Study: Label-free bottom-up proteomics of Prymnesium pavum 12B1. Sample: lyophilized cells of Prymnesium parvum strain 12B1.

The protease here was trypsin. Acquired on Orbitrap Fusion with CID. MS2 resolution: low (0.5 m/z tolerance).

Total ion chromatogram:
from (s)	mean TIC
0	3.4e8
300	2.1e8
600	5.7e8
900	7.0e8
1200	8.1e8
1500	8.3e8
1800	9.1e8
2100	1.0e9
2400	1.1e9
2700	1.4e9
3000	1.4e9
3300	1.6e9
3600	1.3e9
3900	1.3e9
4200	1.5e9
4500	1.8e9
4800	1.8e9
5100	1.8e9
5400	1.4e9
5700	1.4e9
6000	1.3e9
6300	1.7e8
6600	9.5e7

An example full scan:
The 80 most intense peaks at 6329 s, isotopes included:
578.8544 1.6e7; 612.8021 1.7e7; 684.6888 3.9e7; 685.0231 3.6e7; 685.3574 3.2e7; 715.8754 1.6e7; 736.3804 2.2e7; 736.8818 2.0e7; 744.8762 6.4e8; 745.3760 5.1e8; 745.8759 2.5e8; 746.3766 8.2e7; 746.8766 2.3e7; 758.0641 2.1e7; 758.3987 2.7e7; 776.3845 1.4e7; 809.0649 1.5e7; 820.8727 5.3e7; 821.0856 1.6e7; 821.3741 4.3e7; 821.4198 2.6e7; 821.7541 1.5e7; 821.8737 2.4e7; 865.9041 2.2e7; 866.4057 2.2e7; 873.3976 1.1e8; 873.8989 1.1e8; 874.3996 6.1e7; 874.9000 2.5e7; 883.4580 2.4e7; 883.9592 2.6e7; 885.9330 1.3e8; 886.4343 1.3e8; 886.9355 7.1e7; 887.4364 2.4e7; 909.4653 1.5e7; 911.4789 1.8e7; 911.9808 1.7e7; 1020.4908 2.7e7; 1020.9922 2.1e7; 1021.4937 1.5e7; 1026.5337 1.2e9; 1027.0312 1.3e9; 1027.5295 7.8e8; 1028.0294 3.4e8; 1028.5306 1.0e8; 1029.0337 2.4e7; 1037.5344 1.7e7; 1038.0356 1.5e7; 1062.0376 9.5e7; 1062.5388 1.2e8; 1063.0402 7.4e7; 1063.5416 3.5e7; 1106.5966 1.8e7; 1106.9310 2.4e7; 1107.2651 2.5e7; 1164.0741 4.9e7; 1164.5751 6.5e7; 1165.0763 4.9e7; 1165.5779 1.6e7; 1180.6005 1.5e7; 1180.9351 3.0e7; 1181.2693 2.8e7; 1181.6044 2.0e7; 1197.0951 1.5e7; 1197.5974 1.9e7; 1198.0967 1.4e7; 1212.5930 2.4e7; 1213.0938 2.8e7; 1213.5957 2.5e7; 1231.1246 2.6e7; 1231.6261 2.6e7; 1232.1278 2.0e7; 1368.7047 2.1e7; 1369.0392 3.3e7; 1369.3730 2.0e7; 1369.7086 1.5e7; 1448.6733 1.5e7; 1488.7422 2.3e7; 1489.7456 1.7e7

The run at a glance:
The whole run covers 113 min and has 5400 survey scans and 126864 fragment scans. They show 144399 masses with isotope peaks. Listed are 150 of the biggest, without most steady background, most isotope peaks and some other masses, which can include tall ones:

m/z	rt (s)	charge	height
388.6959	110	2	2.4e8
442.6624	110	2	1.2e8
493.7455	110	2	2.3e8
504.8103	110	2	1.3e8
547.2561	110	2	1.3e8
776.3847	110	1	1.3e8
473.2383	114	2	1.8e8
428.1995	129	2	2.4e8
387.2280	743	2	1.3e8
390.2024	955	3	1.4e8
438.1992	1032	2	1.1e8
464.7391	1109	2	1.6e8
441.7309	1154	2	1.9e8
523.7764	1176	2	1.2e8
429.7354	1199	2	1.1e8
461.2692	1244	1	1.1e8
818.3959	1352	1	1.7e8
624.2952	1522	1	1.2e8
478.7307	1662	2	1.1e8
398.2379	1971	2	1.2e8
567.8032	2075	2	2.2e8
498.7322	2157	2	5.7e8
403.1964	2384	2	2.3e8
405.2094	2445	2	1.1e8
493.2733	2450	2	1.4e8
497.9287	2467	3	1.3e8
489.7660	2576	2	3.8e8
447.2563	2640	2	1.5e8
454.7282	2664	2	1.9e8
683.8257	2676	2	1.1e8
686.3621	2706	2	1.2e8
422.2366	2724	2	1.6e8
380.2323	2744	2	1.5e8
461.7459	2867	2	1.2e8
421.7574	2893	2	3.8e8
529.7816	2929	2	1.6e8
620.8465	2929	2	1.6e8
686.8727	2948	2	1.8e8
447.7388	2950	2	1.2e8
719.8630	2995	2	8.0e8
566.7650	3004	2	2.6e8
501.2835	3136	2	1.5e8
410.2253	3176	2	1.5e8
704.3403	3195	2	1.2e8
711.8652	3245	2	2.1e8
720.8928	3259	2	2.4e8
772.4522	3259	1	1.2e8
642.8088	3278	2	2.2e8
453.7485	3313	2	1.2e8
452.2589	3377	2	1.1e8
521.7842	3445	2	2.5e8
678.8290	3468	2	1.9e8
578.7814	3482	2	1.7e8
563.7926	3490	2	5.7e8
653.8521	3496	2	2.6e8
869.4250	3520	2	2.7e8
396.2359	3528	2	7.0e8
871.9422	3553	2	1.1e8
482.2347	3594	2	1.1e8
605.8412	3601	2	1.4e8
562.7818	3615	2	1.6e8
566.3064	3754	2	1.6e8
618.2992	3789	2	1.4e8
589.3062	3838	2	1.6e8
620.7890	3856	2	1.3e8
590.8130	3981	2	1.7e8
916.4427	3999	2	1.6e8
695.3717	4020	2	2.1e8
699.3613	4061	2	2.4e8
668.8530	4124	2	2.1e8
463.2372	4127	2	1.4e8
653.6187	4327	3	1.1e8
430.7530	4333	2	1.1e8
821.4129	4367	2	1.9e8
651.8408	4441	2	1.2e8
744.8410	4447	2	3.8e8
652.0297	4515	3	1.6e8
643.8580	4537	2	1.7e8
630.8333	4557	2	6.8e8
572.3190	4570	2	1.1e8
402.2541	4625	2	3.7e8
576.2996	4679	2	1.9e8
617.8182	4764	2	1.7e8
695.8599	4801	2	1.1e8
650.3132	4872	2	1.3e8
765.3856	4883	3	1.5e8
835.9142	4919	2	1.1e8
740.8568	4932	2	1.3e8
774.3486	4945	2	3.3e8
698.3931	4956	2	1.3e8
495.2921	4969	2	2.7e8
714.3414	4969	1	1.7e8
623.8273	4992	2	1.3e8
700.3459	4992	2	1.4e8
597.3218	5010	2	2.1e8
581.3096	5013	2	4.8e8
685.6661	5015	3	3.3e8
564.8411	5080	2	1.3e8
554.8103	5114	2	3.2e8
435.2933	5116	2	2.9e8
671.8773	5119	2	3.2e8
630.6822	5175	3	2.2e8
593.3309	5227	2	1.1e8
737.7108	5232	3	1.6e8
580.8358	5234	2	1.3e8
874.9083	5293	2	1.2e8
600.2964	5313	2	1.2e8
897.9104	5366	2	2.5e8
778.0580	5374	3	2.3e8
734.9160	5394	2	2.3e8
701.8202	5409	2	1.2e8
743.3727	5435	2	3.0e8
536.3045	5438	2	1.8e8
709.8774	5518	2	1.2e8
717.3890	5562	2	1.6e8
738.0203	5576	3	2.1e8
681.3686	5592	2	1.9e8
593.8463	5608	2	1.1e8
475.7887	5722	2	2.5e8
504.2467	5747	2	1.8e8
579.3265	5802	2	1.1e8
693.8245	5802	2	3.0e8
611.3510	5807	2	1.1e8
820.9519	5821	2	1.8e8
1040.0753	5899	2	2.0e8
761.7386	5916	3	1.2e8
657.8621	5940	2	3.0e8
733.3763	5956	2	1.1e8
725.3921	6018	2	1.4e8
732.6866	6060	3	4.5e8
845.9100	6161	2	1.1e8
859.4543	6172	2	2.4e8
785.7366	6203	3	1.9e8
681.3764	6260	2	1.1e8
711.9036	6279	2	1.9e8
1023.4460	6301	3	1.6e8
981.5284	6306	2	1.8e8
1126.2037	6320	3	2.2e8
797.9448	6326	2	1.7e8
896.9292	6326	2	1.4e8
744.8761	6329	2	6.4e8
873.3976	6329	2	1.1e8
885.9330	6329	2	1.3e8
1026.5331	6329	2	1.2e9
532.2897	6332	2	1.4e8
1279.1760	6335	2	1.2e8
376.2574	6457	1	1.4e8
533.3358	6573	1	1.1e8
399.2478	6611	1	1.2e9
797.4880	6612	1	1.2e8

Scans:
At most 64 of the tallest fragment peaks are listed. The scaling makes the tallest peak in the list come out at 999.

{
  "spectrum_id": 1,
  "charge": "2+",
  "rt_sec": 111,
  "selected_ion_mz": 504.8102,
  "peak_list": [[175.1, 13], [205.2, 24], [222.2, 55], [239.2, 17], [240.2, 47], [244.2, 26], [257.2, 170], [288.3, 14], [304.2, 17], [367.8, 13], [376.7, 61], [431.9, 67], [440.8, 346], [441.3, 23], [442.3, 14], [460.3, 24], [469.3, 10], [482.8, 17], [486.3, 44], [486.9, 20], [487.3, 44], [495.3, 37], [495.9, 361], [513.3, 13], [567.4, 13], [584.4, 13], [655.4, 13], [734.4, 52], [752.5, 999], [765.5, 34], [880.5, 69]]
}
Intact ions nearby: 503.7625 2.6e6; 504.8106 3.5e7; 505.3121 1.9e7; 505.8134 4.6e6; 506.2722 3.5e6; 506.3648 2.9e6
Labelled peaks:
239.2: b2-H2O
240.2: b2-NH3
244.2: y2
257.2: b2
376.7: y8++
440.8: y9++
495.3: y5-H2O
495.9: precursor-H2O++
734.4: y8-H2O
752.5: y8
765.5: b8
880.5: y9
Likeliest peptide: KKPAAAPTPK
Posterior probability: 99%
Source protein: Phospholipase B-like (AB1Y20_006111, A0AB34J2B5)

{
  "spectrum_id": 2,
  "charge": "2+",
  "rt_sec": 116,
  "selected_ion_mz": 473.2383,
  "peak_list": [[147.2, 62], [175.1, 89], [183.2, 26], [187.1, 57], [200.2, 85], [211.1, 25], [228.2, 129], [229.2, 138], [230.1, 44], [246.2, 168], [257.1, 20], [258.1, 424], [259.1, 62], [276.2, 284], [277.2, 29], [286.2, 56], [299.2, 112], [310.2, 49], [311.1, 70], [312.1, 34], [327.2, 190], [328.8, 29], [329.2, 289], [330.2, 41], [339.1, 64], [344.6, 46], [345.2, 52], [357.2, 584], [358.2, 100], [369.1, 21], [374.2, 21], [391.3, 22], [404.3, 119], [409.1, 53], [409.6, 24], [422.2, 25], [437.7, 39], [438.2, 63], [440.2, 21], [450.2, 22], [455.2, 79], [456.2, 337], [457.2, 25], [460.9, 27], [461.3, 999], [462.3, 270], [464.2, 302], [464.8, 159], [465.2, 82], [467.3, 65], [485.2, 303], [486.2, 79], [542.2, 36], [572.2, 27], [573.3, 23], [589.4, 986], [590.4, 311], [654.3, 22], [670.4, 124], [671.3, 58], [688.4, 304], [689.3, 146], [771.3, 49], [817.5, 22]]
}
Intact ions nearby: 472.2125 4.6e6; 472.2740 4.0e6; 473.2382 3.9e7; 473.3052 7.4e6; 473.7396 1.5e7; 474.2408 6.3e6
Labelled peaks:
175.1: y1
258.1: b3
276.2: y2
339.1: b4-H2O
357.2: b4
358.2: b4 isotope
404.3: y3
437.7: y8++
461.3: y4
462.3: y4 isotope
464.2: precursor-H2O++
467.3: b5-H2O
485.2: b5
486.2: b5 isotope
542.2: b6
589.4: y5
590.4: y5 isotope
670.4: b7 or y6-H2O
688.4: y6
689.3: y6 isotope
771.3: b8
817.5: y7
Likeliest peptide: AGEVQGQTR
Posterior probability: 99%
Source protein: Tr-type G domain-containing protein (AB1Y20_019518, A0AB34JRC3)

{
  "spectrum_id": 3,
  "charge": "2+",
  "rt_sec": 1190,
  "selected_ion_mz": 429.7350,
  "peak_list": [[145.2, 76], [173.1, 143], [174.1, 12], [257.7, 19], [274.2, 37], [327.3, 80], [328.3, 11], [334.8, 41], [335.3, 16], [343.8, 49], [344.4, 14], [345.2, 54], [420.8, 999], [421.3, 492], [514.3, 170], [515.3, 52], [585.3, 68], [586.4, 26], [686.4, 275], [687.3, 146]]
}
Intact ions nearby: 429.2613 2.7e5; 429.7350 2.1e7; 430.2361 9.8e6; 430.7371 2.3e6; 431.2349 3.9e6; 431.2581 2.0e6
Labelled peaks:
145.2: a2
173.1: b2
274.2: b3
327.3: b4-H2O
334.8: y6-H2O++
343.8: y6++
345.2: b4
420.8: precursor-H2O++
514.3: y4
515.3: y4 isotope
585.3: y5
586.4: y5 isotope
686.4: y6
687.3: y6 isotope
Likeliest peptide: TATAPIER
Posterior probability: 90%
Source protein: ADP/ATP translocase (E6Y2P6)

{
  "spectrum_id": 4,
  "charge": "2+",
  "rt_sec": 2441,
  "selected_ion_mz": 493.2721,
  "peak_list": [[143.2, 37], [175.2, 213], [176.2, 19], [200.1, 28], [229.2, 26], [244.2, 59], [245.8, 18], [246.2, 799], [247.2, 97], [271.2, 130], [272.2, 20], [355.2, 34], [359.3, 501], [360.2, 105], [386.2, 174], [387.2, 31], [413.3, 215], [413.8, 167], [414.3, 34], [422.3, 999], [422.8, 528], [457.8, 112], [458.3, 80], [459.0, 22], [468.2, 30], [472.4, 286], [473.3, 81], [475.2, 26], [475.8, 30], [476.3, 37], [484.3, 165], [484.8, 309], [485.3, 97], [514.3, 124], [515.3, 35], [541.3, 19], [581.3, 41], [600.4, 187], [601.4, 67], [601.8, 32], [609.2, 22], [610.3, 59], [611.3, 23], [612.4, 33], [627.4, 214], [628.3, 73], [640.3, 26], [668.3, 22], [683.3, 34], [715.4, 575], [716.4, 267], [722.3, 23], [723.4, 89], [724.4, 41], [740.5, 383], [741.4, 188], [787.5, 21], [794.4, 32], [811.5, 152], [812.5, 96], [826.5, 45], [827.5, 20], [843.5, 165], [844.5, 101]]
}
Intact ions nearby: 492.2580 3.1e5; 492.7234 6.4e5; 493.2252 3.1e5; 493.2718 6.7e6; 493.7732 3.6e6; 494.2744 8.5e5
Labelled peaks:
143.2: b2
175.2: y1
229.2: y2-NH3
246.2: y2
271.2: b3
359.3: y3
360.2: y3 isotope
386.2: b4
387.2: b4 isotope
413.3: y7-H2O++
422.3: y7++
457.8: y8++
472.4: y4
473.3: y4 isotope
484.8: precursor-H2O++
514.3: b5
515.3: b5 isotope
600.4: y5
601.4: y5 isotope
610.3: b6-NH3
611.3: b6-NH3 isotope
627.4: b6
628.3: b6 isotope
715.4: y6
716.4: y6 isotope
722.3: b7-H2O
723.4: b7-NH3
724.4: b7-NH3 isotope
740.5: b7
741.4: b7 isotope
794.4: b8-NH3
811.5: b8
812.5: b8 isotope
826.5: y7-NH3
827.5: y7-NH3 isotope
843.5: y7
844.5: y7 isotope
Likeliest peptide: AAQDQLLAR
Posterior probability: 99%
Source protein: Fructose-bisphosphate aldolase (AB1Y20_009812, A0AB34K5M0)

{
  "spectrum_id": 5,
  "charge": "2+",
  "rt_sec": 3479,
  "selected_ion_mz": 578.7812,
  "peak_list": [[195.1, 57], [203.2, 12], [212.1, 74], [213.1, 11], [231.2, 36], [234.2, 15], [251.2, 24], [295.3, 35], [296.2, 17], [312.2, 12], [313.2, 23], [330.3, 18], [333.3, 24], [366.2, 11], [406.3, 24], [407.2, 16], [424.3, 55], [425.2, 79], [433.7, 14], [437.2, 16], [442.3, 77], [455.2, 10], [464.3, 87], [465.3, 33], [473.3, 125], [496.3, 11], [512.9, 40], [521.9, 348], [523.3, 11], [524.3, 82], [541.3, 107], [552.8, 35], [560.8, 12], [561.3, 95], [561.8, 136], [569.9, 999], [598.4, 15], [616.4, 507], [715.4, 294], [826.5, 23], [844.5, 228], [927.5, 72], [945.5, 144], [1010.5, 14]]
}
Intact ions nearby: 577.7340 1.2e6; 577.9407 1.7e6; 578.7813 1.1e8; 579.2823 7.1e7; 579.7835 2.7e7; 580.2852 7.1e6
Labelled peaks:
195.1: b2-NH3
212.1: b2
295.3: b3-H2O
313.2: b3
333.3: y3
424.3: b4-H2O
425.2: b4-NH3
442.3: b4
464.3: y8-H2O++
473.3: y8++
512.9: y9-H2O++
521.9: y9++
523.3: b5-H2O
524.3: b5-NH3
541.3: b5
569.9: precursor-H2O++
616.4: y5
715.4: y6
826.5: y7-H2O
844.5: y7
927.5: y8-H2O
945.5: y8
Likeliest peptide: NPTEVPWGEK
Posterior probability: 99%
Source protein: Glyceraldehyde-3-phosphate dehydrogenase (AB1Y20_022089, A0AB34JHZ5)

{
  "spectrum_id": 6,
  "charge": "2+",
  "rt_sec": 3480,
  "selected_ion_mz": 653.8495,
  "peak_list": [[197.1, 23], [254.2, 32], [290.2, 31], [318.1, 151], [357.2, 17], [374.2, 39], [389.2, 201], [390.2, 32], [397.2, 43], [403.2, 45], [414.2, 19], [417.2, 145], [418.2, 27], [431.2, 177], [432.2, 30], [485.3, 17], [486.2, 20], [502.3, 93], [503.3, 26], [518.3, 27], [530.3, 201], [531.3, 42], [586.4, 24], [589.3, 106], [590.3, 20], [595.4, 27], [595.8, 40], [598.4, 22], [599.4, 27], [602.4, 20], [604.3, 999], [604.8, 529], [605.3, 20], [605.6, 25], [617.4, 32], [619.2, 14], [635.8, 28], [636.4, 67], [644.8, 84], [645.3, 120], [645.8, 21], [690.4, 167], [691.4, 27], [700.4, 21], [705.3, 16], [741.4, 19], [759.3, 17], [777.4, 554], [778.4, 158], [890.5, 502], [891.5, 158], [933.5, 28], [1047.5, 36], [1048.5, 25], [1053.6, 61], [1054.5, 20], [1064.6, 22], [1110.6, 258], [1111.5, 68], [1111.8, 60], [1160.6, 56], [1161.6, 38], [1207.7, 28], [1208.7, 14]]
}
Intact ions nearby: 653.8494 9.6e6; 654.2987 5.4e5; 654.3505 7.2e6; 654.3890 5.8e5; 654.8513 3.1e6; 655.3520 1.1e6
Labelled peaks:
197.1: b2
254.2: b3
357.2: y3-NH3
374.2: y3
389.2: a4 or y7++
417.2: b4
418.2: b4 isotope
485.3: y4-NH3
502.3: y4
503.3: y4 isotope
530.3: b5
531.3: b5 isotope
589.3: y5
590.3: y5 isotope
599.4: b6-H2O
604.3: y11++
617.4: b6
644.8: precursor-H2O++
690.4: y6
691.4: y6 isotope
700.4: b7-H2O
777.4: y7
778.4: y7 isotope
890.5: y8
891.5: y8 isotope
933.5: b9
1047.5: b10
1048.5: b10 isotope
1053.6: y9
1054.5: y9 isotope
1110.6: y10
1111.5: y10 isotope
1160.6: b11
1161.6: b11 isotope
1207.7: y11
1208.7: y11 isotope
Likeliest peptide: VPGYLSTSQNLK
Posterior probability: 99%
Source protein: Uncharacterized protein (AB1Y20_023207, A0AB34JG24)

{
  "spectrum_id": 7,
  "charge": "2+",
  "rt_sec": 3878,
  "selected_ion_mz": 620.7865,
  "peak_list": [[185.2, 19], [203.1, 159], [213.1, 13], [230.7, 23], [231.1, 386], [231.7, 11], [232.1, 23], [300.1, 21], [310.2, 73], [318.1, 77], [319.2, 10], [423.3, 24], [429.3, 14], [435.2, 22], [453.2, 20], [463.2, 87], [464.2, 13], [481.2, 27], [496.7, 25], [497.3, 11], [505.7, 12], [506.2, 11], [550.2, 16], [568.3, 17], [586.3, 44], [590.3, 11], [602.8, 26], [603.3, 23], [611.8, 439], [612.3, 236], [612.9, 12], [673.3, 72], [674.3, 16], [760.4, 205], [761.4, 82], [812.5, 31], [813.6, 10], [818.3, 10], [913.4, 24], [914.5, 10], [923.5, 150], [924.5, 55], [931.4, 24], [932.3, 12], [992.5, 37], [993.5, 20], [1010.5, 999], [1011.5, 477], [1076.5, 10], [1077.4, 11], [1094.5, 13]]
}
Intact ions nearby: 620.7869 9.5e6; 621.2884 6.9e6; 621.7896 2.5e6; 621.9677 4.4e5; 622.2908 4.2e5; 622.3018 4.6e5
Labelled peaks:
203.1: a2
231.1: b2
300.1: b3-H2O
310.2: y2
318.1: b3
423.3: y3
453.2: a4
463.2: b4-H2O
464.2: b4-H2O isotope
481.2: b4
496.7: y8-H2O++
586.3: y4
611.8: precursor-H2O++
673.3: y5
674.3: y5 isotope
760.4: y6
761.4: y6 isotope
818.3: b7
913.4: b8-H2O
914.5: b8-H2O isotope
923.5: y7
924.5: y7 isotope
931.4: b8
932.3: b8 isotope
992.5: y8-H2O
1010.5: y8
1011.5: y8 isotope
1076.5: b9-H2O
1094.5: b9
Likeliest peptide: TESYSSYIYK
Posterior probability: 99%
Source protein: Histone H2B (AB1Y20_019097, A0AB34JQG1)

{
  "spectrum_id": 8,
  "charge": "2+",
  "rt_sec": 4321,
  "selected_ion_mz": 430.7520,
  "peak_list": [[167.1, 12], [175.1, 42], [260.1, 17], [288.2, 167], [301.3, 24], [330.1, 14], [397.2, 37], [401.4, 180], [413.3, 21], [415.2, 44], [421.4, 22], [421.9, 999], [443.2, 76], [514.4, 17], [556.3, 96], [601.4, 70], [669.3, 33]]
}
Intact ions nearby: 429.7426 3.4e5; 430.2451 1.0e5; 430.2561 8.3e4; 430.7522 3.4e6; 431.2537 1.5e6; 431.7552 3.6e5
Labelled peaks:
175.1: y1
260.1: b2
288.2: y2
301.3: y5++
330.1: b3-NH3
401.4: y3
421.9: precursor-H2O++
443.2: b4-NH3
556.3: b5-NH3
601.4: y5
669.3: b6-NH3
Likeliest peptide: QMSLLLR
Posterior probability: 99%
Source protein: ATP synthase subunit alpha (AB1Y20_004605, A0AB34IZR1)

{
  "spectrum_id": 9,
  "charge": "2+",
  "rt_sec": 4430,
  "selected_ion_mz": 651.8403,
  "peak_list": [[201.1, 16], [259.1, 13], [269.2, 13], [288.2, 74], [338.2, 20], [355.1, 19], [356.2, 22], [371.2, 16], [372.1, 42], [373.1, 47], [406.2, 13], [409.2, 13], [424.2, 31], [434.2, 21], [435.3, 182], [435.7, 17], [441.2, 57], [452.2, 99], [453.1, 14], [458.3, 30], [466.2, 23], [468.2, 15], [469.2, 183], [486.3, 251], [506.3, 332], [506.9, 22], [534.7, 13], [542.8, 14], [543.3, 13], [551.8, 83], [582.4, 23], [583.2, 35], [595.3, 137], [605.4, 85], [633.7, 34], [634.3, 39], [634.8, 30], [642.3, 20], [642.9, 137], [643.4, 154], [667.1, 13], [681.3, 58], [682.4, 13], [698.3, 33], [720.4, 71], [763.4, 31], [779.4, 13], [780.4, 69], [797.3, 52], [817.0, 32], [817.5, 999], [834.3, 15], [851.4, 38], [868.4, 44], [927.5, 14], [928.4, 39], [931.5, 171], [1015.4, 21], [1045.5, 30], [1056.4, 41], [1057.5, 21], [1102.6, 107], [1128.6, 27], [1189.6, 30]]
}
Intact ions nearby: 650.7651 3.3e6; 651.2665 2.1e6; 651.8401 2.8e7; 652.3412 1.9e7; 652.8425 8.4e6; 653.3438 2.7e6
Labelled peaks:
201.1: b2
288.2: y2
372.1: b4
435.3: y3
458.3: a5
466.2: y8++
469.2: b5-NH3
486.3: b5
506.3: y4
551.8: y10++
583.2: b6
595.3: y11++
605.4: y5
642.9: precursor-H2O++
681.3: b7-NH3
682.4: b7-NH3 isotope
698.3: b7
720.4: y6
779.4: b8-H2O
780.4: b8-NH3
797.3: b8
817.5: y7
851.4: b9-NH3
868.4: b9
931.5: y8
1015.4: b10
1045.5: y9
1102.6: y10
1128.6: b11
1189.6: y11
Likeliest peptide: ISGNNPDVAFLR
Posterior probability: 99%
Source protein: Light harvesting protein (AB1Y20_008348, A0AB34IR02)

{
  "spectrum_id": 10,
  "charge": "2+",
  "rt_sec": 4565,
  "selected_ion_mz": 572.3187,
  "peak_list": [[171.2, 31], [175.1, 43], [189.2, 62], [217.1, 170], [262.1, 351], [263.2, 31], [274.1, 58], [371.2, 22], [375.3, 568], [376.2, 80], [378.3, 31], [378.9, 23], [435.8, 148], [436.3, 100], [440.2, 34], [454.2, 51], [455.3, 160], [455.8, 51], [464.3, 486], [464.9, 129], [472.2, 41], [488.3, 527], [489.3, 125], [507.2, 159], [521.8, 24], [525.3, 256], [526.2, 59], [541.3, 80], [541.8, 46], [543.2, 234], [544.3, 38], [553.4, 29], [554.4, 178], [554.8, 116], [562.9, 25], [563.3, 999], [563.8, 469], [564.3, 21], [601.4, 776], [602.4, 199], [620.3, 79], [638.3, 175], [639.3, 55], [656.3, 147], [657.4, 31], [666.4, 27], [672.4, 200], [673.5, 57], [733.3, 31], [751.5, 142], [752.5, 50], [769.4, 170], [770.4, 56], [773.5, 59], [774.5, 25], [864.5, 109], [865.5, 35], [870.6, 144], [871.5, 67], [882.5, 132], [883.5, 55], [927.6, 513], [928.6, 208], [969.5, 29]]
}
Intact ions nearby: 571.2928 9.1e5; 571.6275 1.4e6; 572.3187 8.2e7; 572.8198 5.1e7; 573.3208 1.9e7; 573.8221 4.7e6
Labelled peaks:
175.1: y1
189.2: a2
217.1: b2
262.1: y2
274.1: b3
371.2: b4
375.3: y3
376.2: y3 isotope
435.8: y8++
454.2: b5-H2O
464.3: y9++
472.2: b5
488.3: y4
489.3: y4 isotope
521.8: y10++
525.3: b6-H2O
526.2: b6-H2O isotope
543.2: b6
544.3: b6 isotope
563.3: precursor-H2O++
601.4: y5
602.4: y5 isotope
638.3: b7-H2O
639.3: b7-H2O isotope
656.3: b7
657.4: b7 isotope
672.4: y6
673.5: y6 isotope
751.5: b8-H2O
752.5: b8-H2O isotope
769.4: b8
770.4: b8 isotope
773.5: y7
774.5: y7 isotope
864.5: b9-H2O
865.5: b9-H2O isotope
870.6: y8
871.5: y8 isotope
882.5: b9
883.5: b9 isotope
927.6: y9
928.6: y9 isotope
969.5: b10
Likeliest peptide: TDGPTALILSR
Posterior probability: 99%
Source protein: Transketolase (AB1Y20_001619, A0AB34K965)

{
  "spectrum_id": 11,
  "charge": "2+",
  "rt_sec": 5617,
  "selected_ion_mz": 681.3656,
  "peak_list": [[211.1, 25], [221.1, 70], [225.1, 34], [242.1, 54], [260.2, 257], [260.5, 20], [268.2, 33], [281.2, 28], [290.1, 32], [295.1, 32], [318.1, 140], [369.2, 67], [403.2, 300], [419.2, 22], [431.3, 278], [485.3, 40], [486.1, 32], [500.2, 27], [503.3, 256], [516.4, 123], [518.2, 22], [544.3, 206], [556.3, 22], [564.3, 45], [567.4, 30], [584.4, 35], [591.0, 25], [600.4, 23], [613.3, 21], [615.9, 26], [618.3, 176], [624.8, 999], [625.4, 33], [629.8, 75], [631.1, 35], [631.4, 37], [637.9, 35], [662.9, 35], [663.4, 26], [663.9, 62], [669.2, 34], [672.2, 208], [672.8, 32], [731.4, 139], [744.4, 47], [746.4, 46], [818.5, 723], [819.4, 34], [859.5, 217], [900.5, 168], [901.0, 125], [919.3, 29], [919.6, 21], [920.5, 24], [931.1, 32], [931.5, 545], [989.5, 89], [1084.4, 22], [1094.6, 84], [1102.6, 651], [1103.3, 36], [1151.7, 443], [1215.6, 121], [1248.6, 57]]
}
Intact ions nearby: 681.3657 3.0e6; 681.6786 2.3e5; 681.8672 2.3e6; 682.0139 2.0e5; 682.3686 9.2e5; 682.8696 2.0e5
Labelled peaks:
211.1: b2
242.1: y2-H2O
260.2: y2
268.2: b3
403.2: a4
431.3: b4
485.3: y4-H2O
503.3: y4
516.4: a5
544.3: b5
600.4: y5-H2O
613.3: b6-H2O
618.3: y5
624.8: y11++
631.4: b6
672.2: precursor-H2O++
731.4: y6
744.4: b7
818.5: y7
819.4: y7 isotope
859.5: b8
931.5: y8
1094.6: y9
1102.6: b10
1151.7: y10
1215.6: b11
1248.6: y11
Likeliest peptide: LPGYLSLDQDLK
Posterior probability: 99%
Source protein: Uncharacterized protein (AB1Y20_011271, A0AB34IPY8)

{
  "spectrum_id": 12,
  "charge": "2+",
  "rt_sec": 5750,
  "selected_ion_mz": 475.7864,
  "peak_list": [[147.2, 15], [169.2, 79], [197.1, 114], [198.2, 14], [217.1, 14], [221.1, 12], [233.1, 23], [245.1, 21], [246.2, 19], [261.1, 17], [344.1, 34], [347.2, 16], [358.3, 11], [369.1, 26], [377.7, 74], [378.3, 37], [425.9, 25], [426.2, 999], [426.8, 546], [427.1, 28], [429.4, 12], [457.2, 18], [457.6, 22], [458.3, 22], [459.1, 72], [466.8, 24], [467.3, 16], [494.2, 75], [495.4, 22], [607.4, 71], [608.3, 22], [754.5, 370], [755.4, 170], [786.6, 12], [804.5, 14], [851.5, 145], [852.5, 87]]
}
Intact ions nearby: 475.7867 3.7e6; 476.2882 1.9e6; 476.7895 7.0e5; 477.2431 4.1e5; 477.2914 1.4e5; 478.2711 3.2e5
Labelled peaks:
169.2: a2
197.1: b2
344.1: b3
347.2: y3
377.7: y6++
426.2: y7++
466.8: precursor-H2O++
494.2: y4
495.4: y4 isotope
607.4: y5
608.3: y5 isotope
754.5: y6
755.4: y6 isotope
804.5: b7
851.5: y7
852.5: y7 isotope
Likeliest peptide: VPFLFTVK
Posterior probability: 99%
Source protein: Uncharacterized protein (AB1Y20_017967, A0AB34JM48)

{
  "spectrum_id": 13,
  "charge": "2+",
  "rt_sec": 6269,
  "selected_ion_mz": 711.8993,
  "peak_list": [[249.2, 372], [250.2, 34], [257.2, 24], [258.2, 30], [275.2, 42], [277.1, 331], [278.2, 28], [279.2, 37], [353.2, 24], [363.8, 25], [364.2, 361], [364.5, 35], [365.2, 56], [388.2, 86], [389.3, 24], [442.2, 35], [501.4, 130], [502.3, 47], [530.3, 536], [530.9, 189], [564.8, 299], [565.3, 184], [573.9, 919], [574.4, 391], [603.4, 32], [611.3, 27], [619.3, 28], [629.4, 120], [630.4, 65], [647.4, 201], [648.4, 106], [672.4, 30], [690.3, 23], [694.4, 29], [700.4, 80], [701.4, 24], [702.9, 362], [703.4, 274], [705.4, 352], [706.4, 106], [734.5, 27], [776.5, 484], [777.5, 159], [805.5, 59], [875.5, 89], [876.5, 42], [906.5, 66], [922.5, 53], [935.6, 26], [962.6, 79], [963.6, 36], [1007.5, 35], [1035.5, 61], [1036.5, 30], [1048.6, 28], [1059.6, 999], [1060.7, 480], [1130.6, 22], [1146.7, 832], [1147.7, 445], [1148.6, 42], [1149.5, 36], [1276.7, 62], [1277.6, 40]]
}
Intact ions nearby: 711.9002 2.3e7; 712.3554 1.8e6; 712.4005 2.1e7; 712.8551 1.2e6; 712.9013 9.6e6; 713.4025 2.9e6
Labelled peaks:
249.2: a2
257.2: y2-H2O
258.2: y2-NH3
275.2: y2
277.1: b2
353.2: y6++
364.2: b3
388.2: y3
389.3: y3 isotope
501.4: y4
502.3: y4 isotope
530.3: y10++ or b5-H2O
564.8: y11-H2O++
573.9: y11++
619.3: a6
629.4: b6-H2O
647.4: b6
648.4: y5
700.4: b7-H2O
701.4: b7-H2O isotope
702.9: precursor-H2O++
705.4: y6
706.4: y6 isotope
776.5: y7
777.5: y7 isotope
875.5: y8
876.5: y8 isotope
922.5: b9
962.6: y9
963.6: y9 isotope
1007.5: a10
1035.5: b10
1036.5: b10 isotope
1059.6: y10
1060.7: y10 isotope
1130.6: b11-H2O
1146.7: y11
1147.7: y11 isotope
1148.6: b11
1149.5: b11 isotope
1276.7: b12
1277.6: b12 isotope
Likeliest peptide: YLSPSVAGFLLQK
Posterior probability: 99%
Source protein: Phosphoglycerate kinase (AB1Y20_022475, A0AB34JJ34)

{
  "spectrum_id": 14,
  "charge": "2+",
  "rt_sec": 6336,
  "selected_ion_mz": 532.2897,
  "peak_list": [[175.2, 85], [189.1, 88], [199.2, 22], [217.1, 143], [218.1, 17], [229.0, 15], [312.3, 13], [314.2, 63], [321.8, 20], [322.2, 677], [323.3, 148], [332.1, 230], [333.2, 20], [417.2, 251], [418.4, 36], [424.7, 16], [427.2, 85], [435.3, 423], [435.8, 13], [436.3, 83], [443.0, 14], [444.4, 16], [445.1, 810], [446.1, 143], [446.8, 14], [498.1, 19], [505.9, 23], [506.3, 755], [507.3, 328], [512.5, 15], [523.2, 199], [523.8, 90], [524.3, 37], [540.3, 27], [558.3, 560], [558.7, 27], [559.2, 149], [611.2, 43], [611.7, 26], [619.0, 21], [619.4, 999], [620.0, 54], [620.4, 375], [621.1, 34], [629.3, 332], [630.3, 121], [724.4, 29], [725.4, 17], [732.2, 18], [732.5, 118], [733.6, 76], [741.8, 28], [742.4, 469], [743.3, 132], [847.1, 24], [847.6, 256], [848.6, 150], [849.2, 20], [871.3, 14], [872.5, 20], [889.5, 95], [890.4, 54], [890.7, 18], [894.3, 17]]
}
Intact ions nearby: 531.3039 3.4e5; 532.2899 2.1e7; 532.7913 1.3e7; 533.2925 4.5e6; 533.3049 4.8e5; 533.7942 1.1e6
Labelled peaks:
175.2: y1
189.1: a2
199.2: b2-H2O
217.1: b2
314.2: b3-H2O
322.2: y2
332.1: b3
417.2: a4 or y3-H2O
427.2: b4-H2O
435.3: y3
445.1: b4
446.1: b4 isotope
506.3: y4
507.3: y4 isotope
523.2: precursor-H2O++
540.3: b5-H2O
558.3: b5
611.2: b6-H2O
619.4: y5
629.3: b6
630.3: b6 isotope
724.4: b7-H2O
725.4: b7-H2O isotope
732.5: y6
742.4: b7
743.3: b7 isotope
847.6: y7
848.6: y7 isotope
889.5: b8
890.4: b8 isotope
Likeliest peptide: DTDILALFR
Posterior probability: 99%
Source protein: Ribulose bisphosphate carboxylase large chain (rbcL, Q9GFX2)

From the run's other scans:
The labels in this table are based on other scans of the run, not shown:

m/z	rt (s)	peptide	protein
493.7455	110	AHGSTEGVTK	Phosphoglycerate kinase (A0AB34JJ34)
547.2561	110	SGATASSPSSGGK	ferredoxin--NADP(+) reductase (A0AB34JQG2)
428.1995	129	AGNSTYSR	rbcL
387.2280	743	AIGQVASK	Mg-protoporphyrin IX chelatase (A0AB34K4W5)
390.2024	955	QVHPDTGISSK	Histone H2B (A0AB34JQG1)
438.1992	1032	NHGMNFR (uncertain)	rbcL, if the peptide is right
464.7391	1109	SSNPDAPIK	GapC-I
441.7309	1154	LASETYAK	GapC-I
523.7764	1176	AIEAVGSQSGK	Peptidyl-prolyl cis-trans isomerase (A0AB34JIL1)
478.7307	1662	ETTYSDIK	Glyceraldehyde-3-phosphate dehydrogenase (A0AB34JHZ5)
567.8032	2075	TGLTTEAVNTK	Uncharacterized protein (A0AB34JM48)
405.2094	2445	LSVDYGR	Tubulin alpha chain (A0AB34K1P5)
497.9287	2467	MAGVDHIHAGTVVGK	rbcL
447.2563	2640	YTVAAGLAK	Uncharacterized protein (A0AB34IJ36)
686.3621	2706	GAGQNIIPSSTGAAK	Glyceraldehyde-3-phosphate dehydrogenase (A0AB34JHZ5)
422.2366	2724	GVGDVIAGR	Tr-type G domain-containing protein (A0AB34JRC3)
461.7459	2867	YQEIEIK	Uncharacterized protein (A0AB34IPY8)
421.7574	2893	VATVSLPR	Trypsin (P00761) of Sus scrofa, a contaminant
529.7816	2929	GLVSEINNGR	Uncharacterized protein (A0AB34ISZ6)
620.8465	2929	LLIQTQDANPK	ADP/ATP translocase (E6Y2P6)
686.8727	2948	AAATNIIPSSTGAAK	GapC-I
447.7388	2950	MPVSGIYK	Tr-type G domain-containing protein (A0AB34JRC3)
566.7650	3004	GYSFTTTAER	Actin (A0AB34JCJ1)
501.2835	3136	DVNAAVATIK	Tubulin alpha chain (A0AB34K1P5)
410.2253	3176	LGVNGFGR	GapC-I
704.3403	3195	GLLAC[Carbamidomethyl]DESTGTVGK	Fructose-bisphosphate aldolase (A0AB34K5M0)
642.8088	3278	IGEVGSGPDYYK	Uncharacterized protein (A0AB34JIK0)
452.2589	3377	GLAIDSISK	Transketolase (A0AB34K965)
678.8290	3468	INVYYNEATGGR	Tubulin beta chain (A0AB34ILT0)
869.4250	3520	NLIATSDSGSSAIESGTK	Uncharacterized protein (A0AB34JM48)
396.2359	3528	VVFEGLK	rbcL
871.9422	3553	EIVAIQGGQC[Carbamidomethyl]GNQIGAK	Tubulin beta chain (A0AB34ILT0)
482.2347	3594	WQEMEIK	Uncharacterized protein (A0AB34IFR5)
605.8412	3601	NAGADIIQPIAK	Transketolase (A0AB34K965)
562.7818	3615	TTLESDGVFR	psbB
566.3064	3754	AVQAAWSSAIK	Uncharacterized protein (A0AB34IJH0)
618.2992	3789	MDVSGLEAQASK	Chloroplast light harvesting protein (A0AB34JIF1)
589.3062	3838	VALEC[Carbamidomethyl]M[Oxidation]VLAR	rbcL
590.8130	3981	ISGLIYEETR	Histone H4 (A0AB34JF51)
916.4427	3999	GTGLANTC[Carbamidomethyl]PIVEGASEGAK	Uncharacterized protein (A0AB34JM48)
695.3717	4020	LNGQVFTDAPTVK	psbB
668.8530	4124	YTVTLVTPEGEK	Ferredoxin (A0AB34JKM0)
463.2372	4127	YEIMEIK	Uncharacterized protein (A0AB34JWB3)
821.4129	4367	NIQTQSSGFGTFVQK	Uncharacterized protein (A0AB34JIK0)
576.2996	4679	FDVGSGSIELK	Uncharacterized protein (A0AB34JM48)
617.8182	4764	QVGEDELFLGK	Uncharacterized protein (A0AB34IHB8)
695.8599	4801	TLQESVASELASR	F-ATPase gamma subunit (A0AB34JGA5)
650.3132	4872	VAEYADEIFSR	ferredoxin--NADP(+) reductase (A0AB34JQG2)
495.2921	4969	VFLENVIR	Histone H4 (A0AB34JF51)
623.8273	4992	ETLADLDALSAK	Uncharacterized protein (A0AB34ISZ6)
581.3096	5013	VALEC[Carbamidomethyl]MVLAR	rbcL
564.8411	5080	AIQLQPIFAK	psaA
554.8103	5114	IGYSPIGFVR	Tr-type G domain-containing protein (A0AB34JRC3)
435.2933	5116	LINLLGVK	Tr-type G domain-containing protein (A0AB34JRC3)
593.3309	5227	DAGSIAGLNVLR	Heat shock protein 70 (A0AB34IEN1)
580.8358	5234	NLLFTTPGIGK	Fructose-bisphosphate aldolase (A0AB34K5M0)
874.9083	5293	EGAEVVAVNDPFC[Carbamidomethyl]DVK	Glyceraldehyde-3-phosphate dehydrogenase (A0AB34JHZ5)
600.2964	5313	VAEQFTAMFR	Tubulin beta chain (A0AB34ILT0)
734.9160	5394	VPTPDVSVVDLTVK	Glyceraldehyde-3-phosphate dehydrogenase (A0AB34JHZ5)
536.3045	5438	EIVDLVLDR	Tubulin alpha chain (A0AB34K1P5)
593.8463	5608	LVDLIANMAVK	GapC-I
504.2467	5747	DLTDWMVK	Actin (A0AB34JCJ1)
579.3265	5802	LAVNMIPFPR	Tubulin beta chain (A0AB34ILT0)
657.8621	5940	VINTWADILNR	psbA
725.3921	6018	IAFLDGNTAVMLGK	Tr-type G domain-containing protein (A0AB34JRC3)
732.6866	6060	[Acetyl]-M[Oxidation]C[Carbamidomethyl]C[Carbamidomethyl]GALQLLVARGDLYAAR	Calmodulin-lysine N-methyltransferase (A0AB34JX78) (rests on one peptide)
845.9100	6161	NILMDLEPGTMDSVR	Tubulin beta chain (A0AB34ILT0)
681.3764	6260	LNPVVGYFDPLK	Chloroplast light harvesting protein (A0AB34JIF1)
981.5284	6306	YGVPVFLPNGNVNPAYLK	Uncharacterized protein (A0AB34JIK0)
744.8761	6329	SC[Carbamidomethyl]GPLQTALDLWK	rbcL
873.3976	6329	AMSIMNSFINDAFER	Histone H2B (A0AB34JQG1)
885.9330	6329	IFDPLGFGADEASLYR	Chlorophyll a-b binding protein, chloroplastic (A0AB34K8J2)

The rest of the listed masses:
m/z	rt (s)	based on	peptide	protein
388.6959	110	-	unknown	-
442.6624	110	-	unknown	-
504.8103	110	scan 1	KKPAAAPTPK	Phospholipase B-like (A0AB34J2B5)
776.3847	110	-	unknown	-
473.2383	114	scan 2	AGEVQGQTR	Tr-type G domain-containing protein (A0AB34JRC3)
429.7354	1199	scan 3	TATAPIER	ADP/ATP translocase (E6Y2P6)
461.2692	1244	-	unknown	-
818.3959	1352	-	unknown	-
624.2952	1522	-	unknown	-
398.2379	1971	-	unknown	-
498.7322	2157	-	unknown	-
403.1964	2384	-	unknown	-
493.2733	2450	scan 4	AAQDQLLAR	Fructose-bisphosphate aldolase (A0AB34K5M0)
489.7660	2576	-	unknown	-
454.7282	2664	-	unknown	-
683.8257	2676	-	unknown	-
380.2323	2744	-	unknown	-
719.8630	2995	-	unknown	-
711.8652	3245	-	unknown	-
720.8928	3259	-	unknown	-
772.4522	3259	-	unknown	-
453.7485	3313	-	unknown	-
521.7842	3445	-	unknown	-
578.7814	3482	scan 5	NPTEVPWGEK	Glyceraldehyde-3-phosphate dehydrogenase (A0AB34JHZ5)
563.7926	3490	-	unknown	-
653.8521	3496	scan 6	VPGYLSTSQNLK	Uncharacterized protein (A0AB34JG24)
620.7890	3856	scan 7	TESYSSYIYK	Histone H2B (A0AB34JQG1)
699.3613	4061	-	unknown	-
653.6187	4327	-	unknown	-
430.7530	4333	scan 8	QMSLLLR	ATP synthase subunit alpha (A0AB34IZR1)
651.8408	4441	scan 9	ISGNNPDVAFLR	Light harvesting protein (A0AB34IR02)
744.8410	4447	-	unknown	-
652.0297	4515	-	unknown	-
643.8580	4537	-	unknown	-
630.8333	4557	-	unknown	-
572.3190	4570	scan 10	TDGPTALILSR	Transketolase (A0AB34K965)
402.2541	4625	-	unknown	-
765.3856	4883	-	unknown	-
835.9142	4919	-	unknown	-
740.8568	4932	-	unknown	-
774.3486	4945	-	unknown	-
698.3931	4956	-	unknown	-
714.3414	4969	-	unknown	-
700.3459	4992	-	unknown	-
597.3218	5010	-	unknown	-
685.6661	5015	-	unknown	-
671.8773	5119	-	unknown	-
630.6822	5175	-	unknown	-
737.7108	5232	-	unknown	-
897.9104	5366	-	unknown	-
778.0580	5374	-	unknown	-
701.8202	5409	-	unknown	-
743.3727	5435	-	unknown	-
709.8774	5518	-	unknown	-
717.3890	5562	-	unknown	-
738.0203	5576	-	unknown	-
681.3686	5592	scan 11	LPGYLSLDQDLK	Uncharacterized protein (A0AB34IPY8)
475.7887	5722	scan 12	VPFLFTVK	Uncharacterized protein (A0AB34JM48)
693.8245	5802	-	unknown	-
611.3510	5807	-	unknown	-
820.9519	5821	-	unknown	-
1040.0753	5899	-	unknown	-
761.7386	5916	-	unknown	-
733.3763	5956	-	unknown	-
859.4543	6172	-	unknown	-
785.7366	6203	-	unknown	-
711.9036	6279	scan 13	YLSPSVAGFLLQK	Phosphoglycerate kinase (A0AB34JJ34)
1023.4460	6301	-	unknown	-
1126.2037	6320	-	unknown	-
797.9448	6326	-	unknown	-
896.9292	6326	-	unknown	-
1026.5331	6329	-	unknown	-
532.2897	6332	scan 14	DTDILALFR	rbcL
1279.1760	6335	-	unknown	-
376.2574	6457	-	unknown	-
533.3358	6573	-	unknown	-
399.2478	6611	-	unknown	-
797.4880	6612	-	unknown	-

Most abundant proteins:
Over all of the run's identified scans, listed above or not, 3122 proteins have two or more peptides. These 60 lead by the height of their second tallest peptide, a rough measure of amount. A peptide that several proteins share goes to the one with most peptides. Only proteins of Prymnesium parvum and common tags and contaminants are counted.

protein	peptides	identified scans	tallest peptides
Ribulose bisphosphate carboxylase large chain (rbcL, Q9GFX2)	21	248	7.0e8 6.4e8 4.8e8
Tr-type G domain-containing protein (AB1Y20_019518, A0AB34JRC3)	29	184	3.2e8 2.9e8 1.8e8
Uncharacterized protein (AB1Y20_017967, A0AB34JM48)	27	186	2.7e8 2.5e8 2.2e8
Actin (AB1Y20_008136, A0AB34JCJ1)	31	223	2.6e8 2.4e8 1.8e8
Phosphoglycerate kinase (AB1Y20_022475, A0AB34JJ34)	31	233	2.3e8 1.9e8 1.1e8
Uncharacterized protein (AB1Y20_022173, A0AB34JIK0)	11	69	2.2e8 1.9e8 1.8e8
Glyceraldehyde-3-phosphate dehydrogenase (GapC-I, X2DAR9)	21	198	1.9e8 1.8e8 1.6e8
Glyceraldehyde-3-phosphate dehydrogenase (AB1Y20_022089, A0AB34JHZ5)	24	150	2.3e8 1.7e8 1.3e8
Histone H4 (AB1Y20_002835, A0AB34JF51)	7	55	2.7e8 1.7e8 1.2e8
Photosystem II CP47 reaction center protein (psbB, Q2WEE6)	16	155	2.1e8 1.6e8 9.4e7
Uncharacterized protein (AB1Y20_011558, A0AB34IJH0)	28	101	2.4e8 1.6e8 3.2e7
Tubulin alpha chain (AB1Y20_015867, A0AB34K1P5)	25	170	1.8e8 1.5e8 1.1e8
Histone H2B (AB1Y20_019097, A0AB34JQG1)	7	53	2.3e8 1.5e8 1.4e8
ferredoxin--NADP(+) reductase (AB1Y20_018307, A0AB34JQG2)	19	162	1.3e8 1.3e8 9.2e7
Fructose-bisphosphate aldolase (AB1Y20_009812, A0AB34K5M0)	23	151	1.4e8 1.3e8 1.2e8
Uncharacterized protein (AB1Y20_008393, A0AB34ISZ6)	7	26	1.6e8 1.3e8 7.9e7
Tubulin beta chain (AB1Y20_011413, A0AB34ILT0)	27	362	1.9e8 1.2e8 1.1e8
Uncharacterized protein (AB1Y20_011271, A0AB34IPY8)	7	29	1.9e8 1.2e8 9.4e6
Transketolase (AB1Y20_001619, A0AB34K965)	33	235	1.4e8 1.1e8 1.1e8
ATP synthase subunit alpha (AB1Y20_004605, A0AB34IZR1)	25	122	1.3e8 1.1e8 8.7e7
F-ATPase gamma subunit (AB1Y20_023323, A0AB34JGA5)	20	116	1.1e8 1.1e8 4.8e7
ADP/ATP translocase (E6Y2P6)	21	84	1.6e8 1.1e8 8.6e7
Uncharacterized protein (AB1Y20_013992, A0AB34IHB8)	13	54	1.7e8 1.1e8 7.4e7
Chloroplast light harvesting protein (AB1Y20_021339, A0AB34JIF1)	5	37	1.4e8 1.1e8 2.7e7
Uncharacterized protein (AB1Y20_013620, A0AB34IJ36)	4	15	1.5e8 9.7e7 4.6e7
Photosystem II protein D1 (psbA, Q8MAC2)	7	41	3.0e8 9.2e7 2.4e7
Trypsin (P00761, Sus scrofa), a common contaminant	6	51	3.8e8 9.1e7 7.8e7
Uncharacterized protein (AB1Y20_000587, A0AB34K9H1)	9	35	1.0e8 9.0e7 4.1e7
fructose-bisphosphate aldolase (AB1Y20_017193, A0AB34IAX9)	21	135	1.1e8 8.9e7 8.3e7
Heat shock protein 70 (AB1Y20_016190, A0AB34IEN1)	24	169	1.1e8 8.8e7 6.0e7
Uncharacterized protein (AB1Y20_013387, A0AB34IGJ4)	15	108	1.0e8 8.8e7 7.6e7
Uncharacterized protein (AB1Y20_015183, A0AB34JWB3)	7	33	1.4e8 8.6e7 4.9e7
Uncharacterized protein (AB1Y20_015490, A0AB34K346)	7	114	1.0e8 8.5e7 4.7e7
Uncharacterized protein (AB1Y20_014575, A0AB34IES0)	40	194	1.0e8 8.1e7 6.9e7
GST N-terminal domain-containing protein (AB1Y20_001968, A0AB34J7R3)	11	71	8.2e7 8.1e7 7.8e7
Plasma membrane ATPase (AB1Y20_014485, A0AB34IDV0)	33	180	7.8e7 7.7e7 6.8e7
Uncharacterized protein (AB1Y20_008974, A0AB34K2I1)	31	198	8.4e7 7.4e7 6.7e7
Light harvesting protein (AB1Y20_008348, A0AB34IR02)	9	37	1.2e8 7.4e7 6.7e7
Phospholipase B-like (AB1Y20_006111, A0AB34J2B5)	3	8	1.3e8 7.4e7 4.4e6
Peptidyl-prolyl cis-trans isomerase (AB1Y20_022362, A0AB34JIL1)	12	76	1.2e8 7.2e7 7.2e7
Uncharacterized protein (AB1Y20_001293, A0AB34KC49)	13	56	7.9e7 7.2e7 4.9e7
methionine adenosyltransferase (AB1Y20_005107, A0AB34J5M7)	24	137	9.2e7 6.7e7 6.4e7
GS catalytic domain-containing protein (AB1Y20_014018, A0AB34II45)	37	213	8.4e7 6.4e7 4.9e7
Histone H3 (AB1Y20_008398, A0AB34ISX0)	5	20	2.0e8 6.0e7 3.0e7
ATP synthase subunit beta (AB1Y20_021215, A0AB34JI36)	20	175	2.0e8 5.9e7 5.6e7
Histidine kinase/HSP90-like ATPase domain-containing protein (AB1Y20_015933, A0AB34K262)	39	205	1.3e8 5.7e7 4.2e7
DUF6815 domain-containing protein (AB1Y20_002247, A0AB34J8L2)	23	112	6.6e7 5.7e7 5.5e7
plastoquinol--plastocyanin reductase (AB1Y20_010251, A0AB34K3G1)	11	53	5.9e7 5.5e7 2.7e7
Calmodulin (AB1Y20_017811, A0AB34JMA3)	7	26	9.5e7 5.5e7 8.1e6
rRNA 2'-O-methyltransferase fibrillarin (AB1Y20_006430, A0AB34J2Q3)	12	53	9.6e7 5.2e7 6.8e6
Ferredoxin (AB1Y20_021597, A0AB34JKM0)	9	94	2.1e8 5.1e7 2.2e7
Uncharacterized protein (AB1Y20_017598, A0AB34JKP4)	12	72	7.1e7 5.1e7 4.3e7
Phosphoribulokinase, chloroplastic (PRK, Q24LS8)	10	68	6.1e7 5.1e7 4.2e7
Tr-type G domain-containing protein (AB1Y20_000861, A0AB34K9V7)	26	149	5.1e7 5.0e7 3.4e7
H(+)-exporting diphosphatase (AB1Y20_003728, A0AB34J831)	15	67	1.0e8 4.8e7 3.5e7
ADP-ribosylation factor (AB1Y20_014373, A0AB34IF11)	7	48	8.0e7 4.8e7 4.4e7
Chloroplast light harvesting protein (AB1Y20_022771, A0AB34JK05)	5	19	5.0e7 4.8e7 7.6e6
Uncharacterized protein (AB1Y20_020647, A0AB34JY14)	4	21	6.7e7 4.7e7 4.1e7
V-type proton ATPase subunit E (AB1Y20_000141, A0AB34K799)	14	57	5.9e7 4.5e7 3.4e7
Photosystem II 12 kDa extrinsic protein (AB1Y20_023184, A0AB34JD60)	6	37	4.7e7 4.5e7 3.5e7